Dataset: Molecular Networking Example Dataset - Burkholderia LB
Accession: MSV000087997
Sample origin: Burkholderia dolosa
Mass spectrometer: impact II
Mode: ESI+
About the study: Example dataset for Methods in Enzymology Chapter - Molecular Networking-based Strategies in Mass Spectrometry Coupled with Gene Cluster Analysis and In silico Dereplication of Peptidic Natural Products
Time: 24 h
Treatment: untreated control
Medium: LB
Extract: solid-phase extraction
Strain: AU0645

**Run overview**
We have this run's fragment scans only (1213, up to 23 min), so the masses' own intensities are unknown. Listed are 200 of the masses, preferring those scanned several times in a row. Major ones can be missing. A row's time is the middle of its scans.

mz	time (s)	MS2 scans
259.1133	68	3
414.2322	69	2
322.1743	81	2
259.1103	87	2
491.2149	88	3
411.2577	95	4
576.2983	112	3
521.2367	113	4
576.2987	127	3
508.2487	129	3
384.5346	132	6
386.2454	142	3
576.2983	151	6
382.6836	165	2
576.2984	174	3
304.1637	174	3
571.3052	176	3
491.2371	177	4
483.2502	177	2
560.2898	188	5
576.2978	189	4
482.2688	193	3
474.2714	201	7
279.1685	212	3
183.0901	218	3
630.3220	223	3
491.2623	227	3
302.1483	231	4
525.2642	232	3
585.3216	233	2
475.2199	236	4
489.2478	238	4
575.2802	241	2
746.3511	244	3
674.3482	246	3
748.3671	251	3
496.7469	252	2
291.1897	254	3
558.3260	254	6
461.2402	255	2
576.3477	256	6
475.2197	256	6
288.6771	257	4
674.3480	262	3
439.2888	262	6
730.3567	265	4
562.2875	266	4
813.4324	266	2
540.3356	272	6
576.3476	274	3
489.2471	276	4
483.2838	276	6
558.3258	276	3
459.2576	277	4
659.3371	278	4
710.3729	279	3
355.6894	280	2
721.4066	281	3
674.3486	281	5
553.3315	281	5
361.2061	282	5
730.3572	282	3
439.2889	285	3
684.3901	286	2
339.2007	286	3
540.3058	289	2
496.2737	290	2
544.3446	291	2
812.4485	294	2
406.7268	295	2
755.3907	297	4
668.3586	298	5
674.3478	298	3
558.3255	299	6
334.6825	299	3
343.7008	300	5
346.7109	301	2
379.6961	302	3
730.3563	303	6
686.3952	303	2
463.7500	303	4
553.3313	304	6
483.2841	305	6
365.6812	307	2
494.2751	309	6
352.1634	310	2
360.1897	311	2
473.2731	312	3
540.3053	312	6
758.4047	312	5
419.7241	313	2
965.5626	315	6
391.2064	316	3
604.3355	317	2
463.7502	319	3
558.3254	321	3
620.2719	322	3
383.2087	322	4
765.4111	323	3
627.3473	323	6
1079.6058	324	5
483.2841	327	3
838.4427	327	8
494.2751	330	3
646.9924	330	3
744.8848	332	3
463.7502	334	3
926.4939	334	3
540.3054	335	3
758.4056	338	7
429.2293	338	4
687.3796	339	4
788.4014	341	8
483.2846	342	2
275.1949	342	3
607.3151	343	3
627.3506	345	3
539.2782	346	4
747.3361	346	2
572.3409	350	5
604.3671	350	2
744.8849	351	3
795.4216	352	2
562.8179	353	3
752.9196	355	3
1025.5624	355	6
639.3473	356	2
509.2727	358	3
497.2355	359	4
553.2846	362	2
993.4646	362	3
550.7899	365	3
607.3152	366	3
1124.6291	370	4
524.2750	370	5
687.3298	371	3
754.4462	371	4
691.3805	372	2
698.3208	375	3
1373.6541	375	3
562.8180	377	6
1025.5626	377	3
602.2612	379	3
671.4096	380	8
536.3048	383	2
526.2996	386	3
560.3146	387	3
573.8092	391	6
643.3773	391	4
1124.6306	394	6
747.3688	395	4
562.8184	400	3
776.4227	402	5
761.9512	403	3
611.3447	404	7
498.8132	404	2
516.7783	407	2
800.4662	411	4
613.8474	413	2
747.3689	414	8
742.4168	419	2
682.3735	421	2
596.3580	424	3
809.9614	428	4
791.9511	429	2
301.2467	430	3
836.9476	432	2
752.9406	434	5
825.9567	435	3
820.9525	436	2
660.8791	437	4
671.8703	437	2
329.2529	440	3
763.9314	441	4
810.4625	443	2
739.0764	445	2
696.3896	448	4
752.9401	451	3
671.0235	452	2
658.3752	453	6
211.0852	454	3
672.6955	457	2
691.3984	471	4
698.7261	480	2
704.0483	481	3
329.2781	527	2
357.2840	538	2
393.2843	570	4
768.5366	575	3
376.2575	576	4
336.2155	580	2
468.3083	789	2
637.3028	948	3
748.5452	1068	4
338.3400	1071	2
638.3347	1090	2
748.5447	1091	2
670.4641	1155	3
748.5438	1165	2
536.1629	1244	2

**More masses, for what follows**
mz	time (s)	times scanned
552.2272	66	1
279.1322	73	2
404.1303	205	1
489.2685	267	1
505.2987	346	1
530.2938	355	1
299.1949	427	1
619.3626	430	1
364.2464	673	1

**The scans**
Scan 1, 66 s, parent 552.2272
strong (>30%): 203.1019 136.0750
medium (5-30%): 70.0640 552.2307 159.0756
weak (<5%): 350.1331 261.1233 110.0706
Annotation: Tentatively CC(NC(=O)C(N)CC(=O)O)C(=O)NC(Cc1ccc(O)cc1)C(=O)N1CCCC1C(=O)NC(CO)C(=O)O or a related isomer (C24H33N5O10, [M+H]+). Class: Polypeptides.
Assigned peaks:
  m/z 552.2307 C24H34N5O10+ (precursor)
  m/z 261.1233 C14H17N2O3+
  m/z 203.1019 C8H15N2O4+
  m/z 159.0756 C6H11N2O3+
  m/z 136.0750 C8H10NO+
  m/z 70.0640 C4H8N+
Ranked candidates for C24H33N5O10 [M+H]+:
  CC(NC(=O)C(N)CC(=O)O)C(=O)NC(Cc1ccc(O)cc1)C(=O)N1CCCC1C(=O)NC(CO)C(=O)O: 0.24
  NCC(=O)NC(CCC(=O)O)C(=O)NC(Cc1ccc(O)cc1)C(=O)N1CCCC1C(=O)NC(CO)C(=O)O (in silico): 0.03
  none of these: 0.73

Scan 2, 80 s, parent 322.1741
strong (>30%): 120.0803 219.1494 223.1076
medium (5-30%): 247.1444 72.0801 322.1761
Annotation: Likely Val-Phe-Gly, CC(C)C(N)C(=O)NC(Cc1ccccc1)C(=O)NCC(=O)O or a close isomer (C16H23N3O4, [M+H]+). Class: Polypeptides.
Assigned peaks:
  m/z 322.1761 C16H24N3O4+ (precursor)
  m/z 247.1444 C14H19N2O2+ loss of C2H5NO2
  m/z 223.1076 C11H15N2O3+ loss of C5H9NO
  m/z 219.1494 C13H19N2O+ loss of C3H5NO3
  m/z 120.0803 C8H10N+
  m/z 72.0801 C4H10N+

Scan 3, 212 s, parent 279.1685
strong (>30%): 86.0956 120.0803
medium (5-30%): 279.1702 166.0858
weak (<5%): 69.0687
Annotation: Likely H-Ile-Phe, CCC(C)C(N)C(=O)NC(Cc1ccccc1)C(=O)O or a close isomer (C15H22N2O3, [M+H]+). Class: Carboxylic acids and derivatives.
Assigned peaks:
  m/z 279.1702 C15H23N2O3+ (precursor)
  m/z 166.0858 C9H12NO2+ loss of C6H11NO
  m/z 120.0803 C8H10N+ loss of C7H13NO3
  m/z 86.0956 C5H12N+ loss of C10H11NO3
  m/z 69.0687 C5H9+
Ranked candidates for C15H22N2O3 [M+H]+:
  H-Ile-Phe, CCC(C)C(N)C(=O)NC(Cc1ccccc1)C(=O)O: 0.36
  H-Leu-Phe-OH, CC(C)CC(N)C(=O)NC(Cc1ccccc1)C(=O)O: 0.22
  none of these: 0.42

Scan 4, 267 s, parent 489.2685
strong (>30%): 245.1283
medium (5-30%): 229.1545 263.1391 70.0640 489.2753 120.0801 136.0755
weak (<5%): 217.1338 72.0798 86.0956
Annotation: Tentatively CC(C)CC(N)C(=O)N1CCCC1C(=O)NC(Cc1ccc(O)cc1)C(=O)N1CCCC1C(=O)O or a related isomer (C25H36N4O6, [M+H]+).
Assigned peaks:
  m/z 489.2753 C25H37N4O6+ (precursor)
  m/z 263.1391 C14H19N2O3+
  m/z 245.1283 C14H17N2O2+
  m/z 229.1545 C11H21N2O3+
  m/z 136.0755 C8H10NO+
  m/z 120.0801 C8H10N+
  m/z 70.0640 C4H8N+
Ranked candidates for C25H36N4O6 [M+H]+:
  CC(C)CC(N)C(=O)N1CCCC1C(=O)NC(Cc1ccc(O)cc1)C(=O)N1CCCC1C(=O)O: 0.19
  CCC(C)C(N)C(=O)N1CCCC1C(=O)NC(Cc1ccc(O)cc1)C(=O)N1CCCC1C(=O)O (in silico): 0.03
  none of these: 0.78

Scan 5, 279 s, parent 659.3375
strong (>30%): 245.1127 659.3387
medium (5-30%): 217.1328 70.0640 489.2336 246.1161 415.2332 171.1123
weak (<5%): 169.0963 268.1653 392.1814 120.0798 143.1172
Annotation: Likely CC(NC(=O)C(N)C(C)C)C(=O)N1CCCC1C(=O)NC(Cc1ccccc1)C(=O)N1CCCC1C(=O)NC(CCC(=O)O)C(=O)O or a close isomer (C32H46N6O9, [M+H]+). Class: Carboxylic acids and derivatives.
Assigned peaks:
  m/z 659.3387 C32H47N6O9+ (precursor)
  m/z 268.1653 C13H22N3O3+
  m/z 217.1328 C13H17N2O+
  m/z 171.1123 C8H15N2O2+
  m/z 169.0963 C8H13N2O2+
  m/z 70.0640 C4H8N+

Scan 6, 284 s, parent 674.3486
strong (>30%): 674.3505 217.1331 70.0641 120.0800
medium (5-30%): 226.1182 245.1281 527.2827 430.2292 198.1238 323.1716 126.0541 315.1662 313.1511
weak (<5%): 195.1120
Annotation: Likely CC(C)C(NC(=O)C(CO)NC(=O)C(CCC(N)=O)NC(=O)C1CCCN1C(=O)C1CCCN1C(=O)C(N)Cc1ccccc1)C(=O)O or a close isomer (C32H47N7O9, [M+H]+). Class: Polypeptides.
Assigned peaks:
  m/z 674.3505 C32H48N7O9+ (precursor)
  m/z 245.1281 C14H17N2O2+
  m/z 226.1182 C10H16N3O3+
  m/z 217.1331 C13H17N2O+
  m/z 198.1238 C9H16N3O2+
  m/z 195.1120 C10H15N2O2+
  m/z 126.0541 C6H8NO2+
  m/z 120.0800 C8H10N+
  m/z 70.0641 C4H8N+

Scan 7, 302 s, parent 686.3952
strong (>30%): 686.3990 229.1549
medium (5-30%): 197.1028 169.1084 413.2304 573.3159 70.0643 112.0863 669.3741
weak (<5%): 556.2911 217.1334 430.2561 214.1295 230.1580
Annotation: Tentatively CCC(C)C(NC(=O)C1CCCN1C(=O)C(Cc1ccccc1)NC(=O)C1CCCN1C(=O)CNC(=O)C(N)CCCNC(=N)N)C(=O)O or a related isomer (C33H51N9O7, [M+H]+). Class: Polypeptides.
Assigned peaks:
  m/z 686.3990 C33H52N9O7+ (precursor)
  m/z 669.3741 C33H49N8O7+ loss of NH3
  m/z 229.1549 C11H21N2O3+
  m/z 217.1334 C13H17N2O+
  m/z 214.1295 C8H16N5O2+
  m/z 169.1084 C7H13N4O+
  m/z 112.0863 C5H10N3+
  m/z 70.0643 C4H8N+

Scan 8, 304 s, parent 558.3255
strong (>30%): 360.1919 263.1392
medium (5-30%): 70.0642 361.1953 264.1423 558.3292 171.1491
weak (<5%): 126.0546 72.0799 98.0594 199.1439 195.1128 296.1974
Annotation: Likely CC(C)C(N)C(=O)NC(C(=O)N1CCCC1C(=O)N1CCCC1C(=O)NC(Cc1ccccc1)C(=O)O)C(C)C or a close isomer (C29H43N5O6, [M+H]+). Class: Polypeptides.
Assigned peaks:
  m/z 558.3292 C29H44N5O6+ (precursor)
  m/z 360.1919 C19H26N3O4+ loss of C10H18N2O2
  m/z 263.1392 C14H19N2O3+
  m/z 171.1491 C9H19N2O+
  m/z 126.0546 C6H8NO2+
  m/z 72.0799 C4H10N+
  m/z 70.0642 C4H8N+

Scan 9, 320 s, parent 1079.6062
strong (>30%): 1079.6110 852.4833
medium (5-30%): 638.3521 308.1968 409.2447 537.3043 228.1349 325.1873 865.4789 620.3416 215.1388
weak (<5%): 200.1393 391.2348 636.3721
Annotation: Tentatively CCC(C)C(NC(=O)C(N)CC(N)=O)C(=O)N1CCCC1C(=O)N1CCCC1C(=O)NC(CC(C)C)C(=O)NC(C(=O)NC(CCC(N)=O)C(=O)NC(C(=O)N1CCCC1C(=O)NC(C(=O)O)C(C)C)C(C)O)C(C)O or a related isomer (C49H82N12O15, [M+H]+). Class: Polypeptides.
Assigned peaks:
  m/z 1079.6110 C49H83N12O15+ (precursor)
  m/z 228.1349 C10H18N3O3+
  m/z 215.1388 C10H19N2O3+
  m/z 200.1393 C9H18N3O2+
Ranked candidates for C49H82N12O15 [M+H]+:
  CCC(C)C(NC(=O)C(N)CC(N)=O)C(=O)N1CCCC1C(=O)N1CCCC1C(=O)NC(CC(C)C)C(=O)NC(C(=O)NC(CCC(N)=O)C(=O)NC(C(=O)N1CCCC1C(=O)NC(C(=O)O)C(C)C)C(C)O)C(C)O: 0.23
  none of these: 0.77

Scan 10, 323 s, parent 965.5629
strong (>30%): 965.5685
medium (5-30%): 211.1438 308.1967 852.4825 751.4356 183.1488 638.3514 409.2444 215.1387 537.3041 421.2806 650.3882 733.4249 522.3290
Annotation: Tentatively CCC(C)C(N)C(=O)N1CCCC1C(=O)N1CCCC1C(=O)NC(CC(C)C)C(=O)NC(C(=O)NC(CCC(N)=O)C(=O)NC(C(=O)N1CCCC1C(=O)NC(C(=O)O)C(C)C)C(C)O)C(C)O or a related isomer (C45H76N10O13, [M+H]+). Class: Polypeptides.
Assigned peaks:
  m/z 965.5685 C45H77N10O13+ (precursor)
  m/z 215.1387 C10H19N2O3+
  m/z 211.1438 C11H19N2O2+
  m/z 183.1488 C10H19N2O+

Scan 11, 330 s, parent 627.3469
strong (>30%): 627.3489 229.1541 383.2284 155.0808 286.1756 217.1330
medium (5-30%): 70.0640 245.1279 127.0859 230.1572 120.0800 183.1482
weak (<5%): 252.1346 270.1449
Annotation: Likely Isoleucine, L-prolyl-phenylalanyl-prolylglycyl-prolyl-, CCC(C)C(NC(=O)C1CCCN1C(=O)CNC(=O)C1CCCN1C(=O)C(Cc1ccccc1)NC(=O)C1CCCN1)C(=O)O or a close isomer (C32H46N6O7, [M+H]+). Class: Polypeptides.
Assigned peaks:
  m/z 627.3489 C32H47N6O7+ (precursor)
  m/z 286.1756 C13H24N3O4+
  m/z 270.1449 C12H20N3O4+
  m/z 252.1346 C12H18N3O3+
  m/z 245.1279 C14H17N2O2+
  m/z 229.1541 C11H21N2O3+
  m/z 217.1330 C13H17N2O+
  m/z 183.1482 C10H19N2O+
  m/z 155.0808 C7H11N2O2+
  m/z 127.0859 C6H11N2O+
  m/z 120.0800 C8H10N+
  m/z 70.0640 C4H8N+

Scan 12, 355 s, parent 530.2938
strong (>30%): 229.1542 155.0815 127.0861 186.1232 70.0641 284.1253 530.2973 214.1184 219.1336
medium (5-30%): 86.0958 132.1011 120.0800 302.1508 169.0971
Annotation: Tentatively CCC(C)C(NC(=O)C1CCCN1C(=O)C(Cc1ccccc1)NC(=O)C1CCCN1C(=O)CN)C(=O)O or a related isomer (C27H39N5O6, [M+H]+). Class: Polypeptides.
Assigned peaks:
  m/z 530.2973 C27H40N5O6+ (precursor)
  m/z 302.1508 C16H20N3O3+
  m/z 229.1542 C11H21N2O3+
  m/z 219.1336 C9H19N2O4+
  m/z 214.1184 C9H16N3O3+
  m/z 186.1232 C8H16N3O2+
  m/z 169.0971 C8H13N2O2+
  m/z 155.0815 C7H11N2O2+
  m/z 132.1011 C6H14NO2+
  m/z 127.0861 C6H11N2O+
  m/z 120.0800 C8H10N+
  m/z 86.0958 C5H12N+
  m/z 70.0641 C4H8N+
Ranked candidates for C27H39N5O6 [M+H]+:
  CCC(C)C(NC(=O)C1CCCN1C(=O)C(Cc1ccccc1)NC(=O)C1CCCN1C(=O)CN)C(=O)O: 0.41
  CC(C)CC(NC(=O)C1CCCN1C(=O)C(Cc1ccccc1)NC(=O)C1CCCN1C(=O)CN)C(=O)O: 0.18
  none of these: 0.41

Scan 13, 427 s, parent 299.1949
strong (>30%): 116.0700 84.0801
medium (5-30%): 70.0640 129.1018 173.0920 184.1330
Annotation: Likely 1-[2-(octanoylamino)acetyl]pyrrolidine-2-carboxylic acid, CCCCCCCC(=O)NCC(=O)N1CCCC1C(=O)O or a close isomer (C15H26N2O4, [M+H]+). Class: Carboxylic acids and derivatives.
Assigned peaks:
  m/z 184.1330 C10H18NO2+ loss of C5H9NO2
  m/z 173.0920 C7H13N2O3+ loss of C8H14O
  m/z 129.1018 C6H13N2O+ loss of C9H14O3
  m/z 116.0700 C5H10NO2+ loss of C10H17NO2
  m/z 84.0801 C5H10N+
  m/z 70.0640 C4H8N+

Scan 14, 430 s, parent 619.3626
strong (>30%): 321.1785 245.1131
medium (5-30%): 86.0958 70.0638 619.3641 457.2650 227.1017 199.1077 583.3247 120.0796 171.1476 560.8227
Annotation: Comes out with scan 13, and the two masses fit one molecule, C15H26N2O4, as [M+H]+ there and [2M+Na]+ here. Tentatively 1-[2-(octanoylamino)acetyl]pyrrolidine-2-carboxylic acid, CCCCCCCC(=O)NCC(=O)N1CCCC1C(=O)O or a related isomer (C15H26N2O4, [2M+Na]+). Class: Carboxylic acids and derivatives. Another ion of the same compound would help confirm this.
Assigned peaks:
  m/z 619.3641 C30H52N4NaO8+ (precursor)
  m/z 171.1476 C9H19N2O+
  m/z 86.0958 C5H12N+
  m/z 70.0638 C4H8N+

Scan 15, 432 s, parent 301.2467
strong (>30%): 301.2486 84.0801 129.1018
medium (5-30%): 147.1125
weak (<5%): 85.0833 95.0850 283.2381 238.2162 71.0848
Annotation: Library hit: Lys-C10:0; C16H32N2O3; [M+H]+; O=C(O)C(CCCCN)NC(=O)CCCCCCCCC. The isomer C10:0 N-Acyl Lysine (CCCCCCCCCC(=O)NCCCCC(N)C(=O)O) fits about as well.
Assigned peaks:
  m/z 301.2486 C16H33N2O3+ (precursor)
  m/z 283.2381 C16H31N2O2+ loss of H2O
  m/z 238.2162 C15H28NO+ loss of CH5NO2
  m/z 147.1125 C6H15N2O2+ loss of C10H18O
  m/z 129.1018 C6H13N2O+ loss of C10H20O2
  m/z 95.0850 C7H11+
  m/z 84.0801 C5H10N+
  m/z 71.0848 C5H11+

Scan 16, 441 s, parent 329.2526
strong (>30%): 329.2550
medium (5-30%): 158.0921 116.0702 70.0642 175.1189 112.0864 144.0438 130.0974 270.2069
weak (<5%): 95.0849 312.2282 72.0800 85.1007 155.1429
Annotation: Formula C16H32N4O3, ion [M+H]+. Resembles C10:0 N-Acyl Arginine (OC(=O)C(CCCN=C(N)N)NC(=O)CCCCCCCCC) but not peak for peak; possibly an isomer.
Assigned peaks:
  m/z 329.2550 C16H33N4O3+ (precursor)
  m/z 312.2282 C16H30N3O3+ loss of NH3
  m/z 270.2069 C15H28NO3+ loss of CH5N3
  m/z 175.1189 C6H15N4O2+ loss of C10H18O
  m/z 158.0921 C6H12N3O2+ loss of C10H21NO
  m/z 155.1429 C10H19O+ loss of C6H14N4O2
  m/z 130.0974 C5H12N3O+ loss of C11H21NO2
  m/z 116.0702 C5H10NO2+
  m/z 112.0864 C5H10N3+
  m/z 95.0849 C7H11+
  m/z 85.1007 C6H13+
  m/z 72.0800 C4H10N+
  m/z 70.0642 C4H8N+

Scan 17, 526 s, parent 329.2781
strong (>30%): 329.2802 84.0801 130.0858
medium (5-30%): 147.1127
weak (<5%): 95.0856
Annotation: Tentatively Lauroyl Lysine, CCCCCCCCCCCC(=O)NCCCCC(N)C(=O)O or a related isomer (C18H36N2O3, [M+H]+).
Assigned peaks:
  m/z 329.2802 C18H37N2O3+ (precursor)
  m/z 147.1127 C6H15N2O2+ loss of C12H22O
  m/z 130.0858 C6H12NO2+ loss of C12H25NO
  m/z 84.0801 C5H10N+

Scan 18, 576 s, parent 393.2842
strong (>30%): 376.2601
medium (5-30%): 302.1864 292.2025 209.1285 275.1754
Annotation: [M+NH4]+ of C21H33N3O3; best candidate, uncertain: CC(C)(C)C(=O)Nc1cc(NC(=O)C(C)(C)C)cc(NC(=O)C(C)(C)C)c1. Class: Benzene and substituted derivatives.
Assigned peaks:
  m/z 376.2601 C21H34N3O3+ loss of NH3
  m/z 292.2025 C16H26N3O2+ loss of C5H11NO
  m/z 275.1754 C16H23N2O2+ loss of C5H14N2O
  m/z 209.1285 C11H17N2O2+ loss of C10H20N2O
Ranked candidates for C21H33N3O3 [M+NH4]+:
  CC(C)(C)C(=O)Nc1cc(NC(=O)C(C)(C)C)cc(NC(=O)C(C)(C)C)c1: 0.65
  N-[3,5-bis(2-methylbutanoylamino)phenyl]-2-methylbutanamide, CCC(C)C(=O)Nc1cc(NC(=O)C(C)CC)cc(NC(=O)C(C)CC)c1: 0.05
  none of these: 0.30

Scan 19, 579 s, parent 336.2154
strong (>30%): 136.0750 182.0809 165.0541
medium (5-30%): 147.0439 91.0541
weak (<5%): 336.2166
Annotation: [M+H]+, C19H29NO4, c1(O)ccc(CC(NC(=O)CCCCCCCCC)C(=O)O)cc1, C10:0 N-Acyl Tyrosine [level 2] No standard was run, so an isomer is possible.
Assigned peaks:
  m/z 336.2166 C19H30NO4+ (precursor)
  m/z 182.0809 C9H12NO3+ (piece *NC(Cc1ccc(O)cc1)C(=O)O)
  m/z 165.0541 C9H9O3+ (piece *C(Cc1ccc(O)cc1)C(=O)O)
  m/z 147.0439 C9H7O2+ loss of C10H23NO2
  m/z 136.0750 C8H10NO+ tyrosine immonium
  m/z 91.0541 C7H7+ benzyl/tropylium

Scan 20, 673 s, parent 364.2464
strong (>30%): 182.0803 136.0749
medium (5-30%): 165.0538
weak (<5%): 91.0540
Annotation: Likely N-Dodecanoyl-Tyrosine, CCCCCCCCCCCC(=O)NC(Cc1ccc(O)cc1)C(=O)O or a close isomer (C21H33NO4, [M+H]+). Class: Carboxylic acids and derivatives.
Assigned peaks:
  m/z 182.0803 C9H12NO3+ loss of C12H22O
  m/z 165.0538 C9H9O3+ loss of C12H25NO
  m/z 136.0749 C8H10NO+
  m/z 91.0540 C7H7+

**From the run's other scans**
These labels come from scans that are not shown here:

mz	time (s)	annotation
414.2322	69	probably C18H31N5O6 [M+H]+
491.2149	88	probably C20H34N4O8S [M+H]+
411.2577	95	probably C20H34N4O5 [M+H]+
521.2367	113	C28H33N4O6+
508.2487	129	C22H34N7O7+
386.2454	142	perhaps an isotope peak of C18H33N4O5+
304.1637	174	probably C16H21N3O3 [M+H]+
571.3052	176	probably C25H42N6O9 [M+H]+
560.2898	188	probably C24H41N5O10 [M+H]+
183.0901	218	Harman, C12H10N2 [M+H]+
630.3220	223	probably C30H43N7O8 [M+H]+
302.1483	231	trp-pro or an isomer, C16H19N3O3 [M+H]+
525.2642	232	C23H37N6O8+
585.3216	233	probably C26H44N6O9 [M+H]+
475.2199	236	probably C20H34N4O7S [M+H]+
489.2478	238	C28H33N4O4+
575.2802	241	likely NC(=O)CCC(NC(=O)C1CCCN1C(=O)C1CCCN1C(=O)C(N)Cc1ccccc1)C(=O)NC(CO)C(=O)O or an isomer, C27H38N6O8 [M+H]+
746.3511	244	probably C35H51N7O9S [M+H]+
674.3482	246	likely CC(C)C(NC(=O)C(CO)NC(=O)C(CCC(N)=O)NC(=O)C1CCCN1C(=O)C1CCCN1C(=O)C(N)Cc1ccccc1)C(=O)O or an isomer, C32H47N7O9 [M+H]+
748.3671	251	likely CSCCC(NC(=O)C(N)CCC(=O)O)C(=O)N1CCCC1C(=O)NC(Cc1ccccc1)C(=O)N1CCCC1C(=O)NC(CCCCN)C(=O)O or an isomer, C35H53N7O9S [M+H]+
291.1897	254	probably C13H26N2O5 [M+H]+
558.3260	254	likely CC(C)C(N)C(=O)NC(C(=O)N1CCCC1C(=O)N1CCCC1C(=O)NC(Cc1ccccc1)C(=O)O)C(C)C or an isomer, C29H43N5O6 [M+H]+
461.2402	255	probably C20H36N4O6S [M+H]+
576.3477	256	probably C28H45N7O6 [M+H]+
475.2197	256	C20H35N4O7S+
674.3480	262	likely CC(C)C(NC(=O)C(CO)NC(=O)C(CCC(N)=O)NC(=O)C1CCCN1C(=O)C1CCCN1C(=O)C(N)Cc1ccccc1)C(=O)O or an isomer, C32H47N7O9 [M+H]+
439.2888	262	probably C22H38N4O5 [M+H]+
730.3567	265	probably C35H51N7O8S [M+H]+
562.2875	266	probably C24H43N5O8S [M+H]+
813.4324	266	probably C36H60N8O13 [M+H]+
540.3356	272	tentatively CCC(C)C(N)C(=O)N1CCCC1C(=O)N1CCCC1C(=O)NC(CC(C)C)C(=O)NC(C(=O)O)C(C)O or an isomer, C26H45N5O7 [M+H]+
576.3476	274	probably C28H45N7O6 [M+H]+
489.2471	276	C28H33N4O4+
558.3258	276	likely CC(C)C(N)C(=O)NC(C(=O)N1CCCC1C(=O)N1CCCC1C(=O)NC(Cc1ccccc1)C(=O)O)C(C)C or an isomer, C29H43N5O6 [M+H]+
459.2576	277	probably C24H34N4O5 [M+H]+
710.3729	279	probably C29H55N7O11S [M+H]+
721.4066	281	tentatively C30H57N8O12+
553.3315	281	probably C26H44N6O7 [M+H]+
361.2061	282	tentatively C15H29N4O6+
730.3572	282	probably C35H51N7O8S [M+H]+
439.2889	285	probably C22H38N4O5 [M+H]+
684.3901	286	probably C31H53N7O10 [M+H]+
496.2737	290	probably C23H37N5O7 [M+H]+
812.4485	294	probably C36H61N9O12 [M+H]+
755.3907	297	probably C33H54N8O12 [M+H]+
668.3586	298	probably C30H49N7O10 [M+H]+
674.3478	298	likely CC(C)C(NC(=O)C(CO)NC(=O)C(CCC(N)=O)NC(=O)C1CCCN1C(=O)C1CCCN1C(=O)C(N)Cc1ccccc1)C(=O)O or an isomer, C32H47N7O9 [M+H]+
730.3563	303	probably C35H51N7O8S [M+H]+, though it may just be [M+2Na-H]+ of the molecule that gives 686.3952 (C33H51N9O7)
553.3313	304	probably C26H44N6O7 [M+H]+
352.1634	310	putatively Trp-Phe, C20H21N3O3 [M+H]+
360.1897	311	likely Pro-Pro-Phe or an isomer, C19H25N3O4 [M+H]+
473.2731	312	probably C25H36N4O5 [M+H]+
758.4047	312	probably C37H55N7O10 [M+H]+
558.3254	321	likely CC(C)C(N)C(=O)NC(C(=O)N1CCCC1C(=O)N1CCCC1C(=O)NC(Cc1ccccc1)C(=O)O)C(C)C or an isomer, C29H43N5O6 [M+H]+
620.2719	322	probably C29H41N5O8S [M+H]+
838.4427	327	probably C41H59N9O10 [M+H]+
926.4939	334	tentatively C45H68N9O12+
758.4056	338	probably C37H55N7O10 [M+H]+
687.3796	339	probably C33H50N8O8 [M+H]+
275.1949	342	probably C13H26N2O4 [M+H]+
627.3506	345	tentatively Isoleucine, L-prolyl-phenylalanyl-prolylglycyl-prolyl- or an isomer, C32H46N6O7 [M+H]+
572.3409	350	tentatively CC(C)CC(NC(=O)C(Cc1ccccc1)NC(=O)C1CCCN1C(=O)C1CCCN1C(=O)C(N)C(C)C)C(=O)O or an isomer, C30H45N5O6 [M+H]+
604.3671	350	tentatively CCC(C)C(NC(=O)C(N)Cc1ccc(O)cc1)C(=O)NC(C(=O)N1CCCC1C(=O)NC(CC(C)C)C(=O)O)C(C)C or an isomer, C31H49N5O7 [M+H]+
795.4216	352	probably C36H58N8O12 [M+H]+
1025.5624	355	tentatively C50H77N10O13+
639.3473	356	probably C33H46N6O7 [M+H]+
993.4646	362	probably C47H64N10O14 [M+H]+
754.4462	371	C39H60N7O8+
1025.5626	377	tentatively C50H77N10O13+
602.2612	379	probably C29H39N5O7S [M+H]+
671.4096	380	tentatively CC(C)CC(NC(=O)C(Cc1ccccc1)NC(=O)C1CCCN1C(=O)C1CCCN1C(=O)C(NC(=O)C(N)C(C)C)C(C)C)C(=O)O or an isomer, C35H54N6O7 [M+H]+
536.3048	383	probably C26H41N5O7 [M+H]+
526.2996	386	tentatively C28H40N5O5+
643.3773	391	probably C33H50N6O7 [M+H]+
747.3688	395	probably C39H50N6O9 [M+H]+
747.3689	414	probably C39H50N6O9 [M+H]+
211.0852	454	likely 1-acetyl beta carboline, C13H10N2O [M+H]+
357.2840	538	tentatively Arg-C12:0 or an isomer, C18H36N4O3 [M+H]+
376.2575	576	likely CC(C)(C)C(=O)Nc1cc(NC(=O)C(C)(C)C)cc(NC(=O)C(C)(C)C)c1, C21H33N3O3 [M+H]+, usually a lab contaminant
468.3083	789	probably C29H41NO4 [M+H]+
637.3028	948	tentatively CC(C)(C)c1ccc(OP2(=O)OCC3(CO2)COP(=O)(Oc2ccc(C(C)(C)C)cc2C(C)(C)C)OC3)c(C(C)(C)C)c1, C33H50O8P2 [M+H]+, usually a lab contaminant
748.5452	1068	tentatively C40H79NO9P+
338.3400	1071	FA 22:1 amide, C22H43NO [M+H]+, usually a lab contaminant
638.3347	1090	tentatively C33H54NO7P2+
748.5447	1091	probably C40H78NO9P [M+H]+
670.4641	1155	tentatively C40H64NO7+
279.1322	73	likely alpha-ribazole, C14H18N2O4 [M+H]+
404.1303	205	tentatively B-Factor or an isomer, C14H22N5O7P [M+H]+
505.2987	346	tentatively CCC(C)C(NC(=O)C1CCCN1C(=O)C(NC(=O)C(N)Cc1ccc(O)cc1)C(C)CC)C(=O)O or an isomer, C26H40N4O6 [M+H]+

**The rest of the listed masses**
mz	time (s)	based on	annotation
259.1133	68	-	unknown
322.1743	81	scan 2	likely Val-Phe-Gly or an isomer, C16H23N3O4 [M+H]+
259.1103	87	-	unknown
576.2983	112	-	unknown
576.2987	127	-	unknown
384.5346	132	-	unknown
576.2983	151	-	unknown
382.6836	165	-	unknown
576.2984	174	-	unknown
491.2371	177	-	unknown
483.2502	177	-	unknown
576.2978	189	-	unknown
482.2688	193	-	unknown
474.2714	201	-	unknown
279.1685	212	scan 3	likely H-Ile-Phe or an isomer, C15H22N2O3 [M+H]+
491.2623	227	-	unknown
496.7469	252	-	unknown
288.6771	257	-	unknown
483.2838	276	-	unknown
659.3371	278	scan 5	likely CC(NC(=O)C(N)C(C)C)C(=O)N1CCCC1C(=O)NC(Cc1ccccc1)C(=O)N1CCCC1C(=O)NC(CCC(=O)O)C(=O)O or an isomer, C32H46N6O9 [M+H]+
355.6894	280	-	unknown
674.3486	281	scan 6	likely CC(C)C(NC(=O)C(CO)NC(=O)C(CCC(N)=O)NC(=O)C1CCCN1C(=O)C1CCCN1C(=O)C(N)Cc1ccccc1)C(=O)O or an isomer, C32H47N7O9 [M+H]+
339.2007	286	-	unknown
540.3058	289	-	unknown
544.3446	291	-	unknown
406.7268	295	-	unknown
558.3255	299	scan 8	likely CC(C)C(N)C(=O)NC(C(=O)N1CCCC1C(=O)N1CCCC1C(=O)NC(Cc1ccccc1)C(=O)O)C(C)C or an isomer, C29H43N5O6 [M+H]+
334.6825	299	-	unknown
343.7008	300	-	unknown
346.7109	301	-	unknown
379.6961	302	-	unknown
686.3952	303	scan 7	tentatively CCC(C)C(NC(=O)C1CCCN1C(=O)C(Cc1ccccc1)NC(=O)C1CCCN1C(=O)CNC(=O)C(N)CCCNC(=N)N)C(=O)O or an isomer, C33H51N9O7 [M+H]+
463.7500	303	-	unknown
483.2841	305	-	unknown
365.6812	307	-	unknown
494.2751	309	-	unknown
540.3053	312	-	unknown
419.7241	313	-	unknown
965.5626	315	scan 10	tentatively CCC(C)C(N)C(=O)N1CCCC1C(=O)N1CCCC1C(=O)NC(CC(C)C)C(=O)NC(C(=O)NC(CCC(N)=O)C(=O)NC(C(=O)N1CCCC1C(=O)NC(C(=O)O)C(C)C)C(C)O)C(C)O or an isomer, C45H76N10O13 [M+H]+
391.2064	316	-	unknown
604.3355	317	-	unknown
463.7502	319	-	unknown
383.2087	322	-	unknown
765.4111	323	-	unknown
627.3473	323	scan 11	likely Isoleucine, L-prolyl-phenylalanyl-prolylglycyl-prolyl- or an isomer, C32H46N6O7 [M+H]+
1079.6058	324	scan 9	tentatively CCC(C)C(NC(=O)C(N)CC(N)=O)C(=O)N1CCCC1C(=O)N1CCCC1C(=O)NC(CC(C)C)C(=O)NC(C(=O)NC(CCC(N)=O)C(=O)NC(C(=O)N1CCCC1C(=O)NC(C(=O)O)C(C)C)C(C)O)C(C)O or an isomer, C49H82N12O15 [M+H]+
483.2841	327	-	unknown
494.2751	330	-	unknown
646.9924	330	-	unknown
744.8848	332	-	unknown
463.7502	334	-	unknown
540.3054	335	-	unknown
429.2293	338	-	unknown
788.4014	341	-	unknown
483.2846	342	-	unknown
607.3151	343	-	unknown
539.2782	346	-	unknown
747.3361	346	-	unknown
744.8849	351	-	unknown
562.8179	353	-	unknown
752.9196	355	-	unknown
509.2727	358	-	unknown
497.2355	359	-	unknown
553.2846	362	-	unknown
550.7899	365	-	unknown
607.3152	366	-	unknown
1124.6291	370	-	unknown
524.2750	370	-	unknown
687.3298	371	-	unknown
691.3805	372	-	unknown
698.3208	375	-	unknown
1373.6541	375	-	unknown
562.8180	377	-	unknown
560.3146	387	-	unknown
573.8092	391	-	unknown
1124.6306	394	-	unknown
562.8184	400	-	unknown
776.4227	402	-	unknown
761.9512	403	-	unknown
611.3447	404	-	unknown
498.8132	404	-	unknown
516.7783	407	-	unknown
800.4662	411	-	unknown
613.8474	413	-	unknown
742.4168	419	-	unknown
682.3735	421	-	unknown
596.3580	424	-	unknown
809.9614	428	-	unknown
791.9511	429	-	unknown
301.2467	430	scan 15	putatively Lys-C10:0 or an isomer, C16H32N2O3 [M+H]+
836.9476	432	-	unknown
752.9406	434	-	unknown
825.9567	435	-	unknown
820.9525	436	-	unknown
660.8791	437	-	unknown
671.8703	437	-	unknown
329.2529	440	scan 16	tentatively C10:0 N-Acyl Arginine or an isomer, C16H32N4O3 [M+H]+
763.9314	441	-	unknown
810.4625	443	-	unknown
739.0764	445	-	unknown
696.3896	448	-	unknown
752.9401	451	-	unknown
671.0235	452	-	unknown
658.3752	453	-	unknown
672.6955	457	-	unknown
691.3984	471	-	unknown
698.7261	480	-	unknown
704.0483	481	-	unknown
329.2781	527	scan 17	tentatively Lauroyl Lysine or an isomer, C18H36N2O3 [M+H]+
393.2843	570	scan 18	tentatively CC(C)(C)C(=O)Nc1cc(NC(=O)C(C)(C)C)cc(NC(=O)C(C)(C)C)c1, C21H33N3O3 [M+NH4]+, usually a lab contaminant
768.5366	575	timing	probably [2M+NH4]+ of the molecule that gives 376.2575 (C21H33N3O3), usually a lab contaminant
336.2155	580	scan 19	putatively C10:0 N-Acyl Tyrosine, C19H29NO4 [M+H]+
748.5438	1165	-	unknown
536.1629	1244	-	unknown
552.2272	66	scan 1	tentatively CC(NC(=O)C(N)CC(=O)O)C(=O)NC(Cc1ccc(O)cc1)C(=O)N1CCCC1C(=O)NC(CO)C(=O)O or an isomer, C24H33N5O10 [M+H]+
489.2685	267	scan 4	tentatively CC(C)CC(N)C(=O)N1CCCC1C(=O)NC(Cc1ccc(O)cc1)C(=O)N1CCCC1C(=O)O or an isomer, C25H36N4O6 [M+H]+
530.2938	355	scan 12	tentatively CCC(C)C(NC(=O)C1CCCN1C(=O)C(Cc1ccccc1)NC(=O)C1CCCN1C(=O)CN)C(=O)O or an isomer, C27H39N5O6 [M+H]+
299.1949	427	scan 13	likely 1-[2-(octanoylamino)acetyl]pyrrolidine-2-carboxylic acid or an isomer, C15H26N2O4 [M+H]+
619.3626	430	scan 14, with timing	probably [2M+Na]+ of the molecule that gives 299.1949 (C15H26N2O4)
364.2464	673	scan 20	likely N-Dodecanoyl-Tyrosine or an isomer, C21H33NO4 [M+H]+

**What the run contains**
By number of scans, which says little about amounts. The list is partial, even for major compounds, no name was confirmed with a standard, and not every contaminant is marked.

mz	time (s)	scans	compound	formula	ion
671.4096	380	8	tentatively CC(C)CC(NC(=O)C(Cc1ccccc1)NC(=O)C1CCCN1C(=O)C1CCCN1C(=O)C(NC(=O)C(N)C(C)C)C(C)C)C(=O)O or an isomer	C35H54N6O7	[M+H]+
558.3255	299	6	likely CC(C)C(N)C(=O)NC(C(=O)N1CCCC1C(=O)N1CCCC1C(=O)NC(Cc1ccccc1)C(=O)O)C(C)C or an isomer	C29H43N5O6	[M+H]+
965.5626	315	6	tentatively CCC(C)C(N)C(=O)N1CCCC1C(=O)N1CCCC1C(=O)NC(CC(C)C)C(=O)NC(C(=O)NC(CCC(N)=O)C(=O)NC(C(=O)N1CCCC1C(=O)NC(C(=O)O)C(C)C)C(C)O)C(C)O or an isomer	C45H76N10O13	[M+H]+
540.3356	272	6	tentatively CCC(C)C(N)C(=O)N1CCCC1C(=O)N1CCCC1C(=O)NC(CC(C)C)C(=O)NC(C(=O)O)C(C)O or an isomer	C26H45N5O7	[M+H]+
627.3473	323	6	likely Isoleucine, L-prolyl-phenylalanyl-prolylglycyl-prolyl- or an isomer	C32H46N6O7	[M+H]+
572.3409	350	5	tentatively CC(C)CC(NC(=O)C(Cc1ccccc1)NC(=O)C1CCCN1C(=O)C1CCCN1C(=O)C(N)C(C)C)C(=O)O or an isomer	C30H45N5O6	[M+H]+
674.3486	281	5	likely CC(C)C(NC(=O)C(CO)NC(=O)C(CCC(N)=O)NC(=O)C1CCCN1C(=O)C1CCCN1C(=O)C(N)Cc1ccccc1)C(=O)O or an isomer	C32H47N7O9	[M+H]+
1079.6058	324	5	tentatively CCC(C)C(NC(=O)C(N)CC(N)=O)C(=O)N1CCCC1C(=O)N1CCCC1C(=O)NC(CC(C)C)C(=O)NC(C(=O)NC(CCC(N)=O)C(=O)NC(C(=O)N1CCCC1C(=O)NC(C(=O)O)C(C)C)C(C)O)C(C)O or an isomer	C49H82N12O15	[M+H]+
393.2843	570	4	tentatively CC(C)(C)C(=O)Nc1cc(NC(=O)C(C)(C)C)cc(NC(=O)C(C)(C)C)c1, usually a lab contaminant	C21H33N3O3	[M+NH4]+
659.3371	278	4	likely CC(NC(=O)C(N)C(C)C)C(=O)N1CCCC1C(=O)NC(Cc1ccccc1)C(=O)N1CCCC1C(=O)NC(CCC(=O)O)C(=O)O or an isomer	C32H46N6O9	[M+H]+
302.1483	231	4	trp-pro or an isomer	C16H19N3O3	[M+H]+
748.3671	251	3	likely CSCCC(NC(=O)C(N)CCC(=O)O)C(=O)N1CCCC1C(=O)NC(Cc1ccccc1)C(=O)N1CCCC1C(=O)NC(CCCCN)C(=O)O or an isomer	C35H53N7O9S	[M+H]+
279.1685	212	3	likely H-Ile-Phe or an isomer	C15H22N2O3	[M+H]+
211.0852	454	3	likely 1-acetyl beta carboline	C13H10N2O	[M+H]+
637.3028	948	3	tentatively CC(C)(C)c1ccc(OP2(=O)OCC3(CO2)COP(=O)(Oc2ccc(C(C)(C)C)cc2C(C)(C)C)OC3)c(C(C)(C)C)c1, usually a lab contaminant	C33H50O8P2	[M+H]+
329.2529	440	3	tentatively C10:0 N-Acyl Arginine or an isomer	C16H32N4O3	[M+H]+
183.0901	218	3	Harman	C12H10N2	[M+H]+
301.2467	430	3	putatively Lys-C10:0 or an isomer	C16H32N2O3	[M+H]+
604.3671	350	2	tentatively CCC(C)C(NC(=O)C(N)Cc1ccc(O)cc1)C(=O)NC(C(=O)N1CCCC1C(=O)NC(CC(C)C)C(=O)O)C(C)C or an isomer	C31H49N5O7	[M+H]+
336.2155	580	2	putatively C10:0 N-Acyl Tyrosine	C19H29NO4	[M+H]+
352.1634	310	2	putatively Trp-Phe	C20H21N3O3	[M+H]+
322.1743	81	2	likely Val-Phe-Gly or an isomer	C16H23N3O4	[M+H]+
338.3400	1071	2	FA 22:1 amide, usually a lab contaminant	C22H43NO	[M+H]+
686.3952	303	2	tentatively CCC(C)C(NC(=O)C1CCCN1C(=O)C(Cc1ccccc1)NC(=O)C1CCCN1C(=O)CNC(=O)C(N)CCCNC(=N)N)C(=O)O or an isomer	C33H51N9O7	[M+H]+
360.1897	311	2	likely Pro-Pro-Phe or an isomer	C19H25N3O4	[M+H]+
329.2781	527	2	tentatively Lauroyl Lysine or an isomer	C18H36N2O3	[M+H]+
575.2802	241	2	likely NC(=O)CCC(NC(=O)C1CCCN1C(=O)C1CCCN1C(=O)C(N)Cc1ccccc1)C(=O)NC(CO)C(=O)O or an isomer	C27H38N6O8	[M+H]+
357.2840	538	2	tentatively Arg-C12:0 or an isomer	C18H36N4O3	[M+H]+
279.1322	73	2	likely alpha-ribazole	C14H18N2O4	[M+H]+
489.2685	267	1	tentatively CC(C)CC(N)C(=O)N1CCCC1C(=O)NC(Cc1ccc(O)cc1)C(=O)N1CCCC1C(=O)O or an isomer	C25H36N4O6	[M+H]+
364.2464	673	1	likely N-Dodecanoyl-Tyrosine or an isomer	C21H33NO4	[M+H]+
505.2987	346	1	tentatively CCC(C)C(NC(=O)C1CCCN1C(=O)C(NC(=O)C(N)Cc1ccc(O)cc1)C(C)CC)C(=O)O or an isomer	C26H40N4O6	[M+H]+
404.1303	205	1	tentatively B-Factor or an isomer	C14H22N5O7P	[M+H]+
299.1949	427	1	likely 1-[2-(octanoylamino)acetyl]pyrrolidine-2-carboxylic acid or an isomer	C15H26N2O4	[M+H]+
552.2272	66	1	tentatively CC(NC(=O)C(N)CC(=O)O)C(=O)NC(Cc1ccc(O)cc1)C(=O)N1CCCC1C(=O)NC(CO)C(=O)O or an isomer	C24H33N5O10	[M+H]+
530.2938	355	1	tentatively CCC(C)C(NC(=O)C1CCCN1C(=O)C(Cc1ccccc1)NC(=O)C1CCCN1C(=O)CN)C(=O)O or an isomer	C27H39N5O6	[M+H]+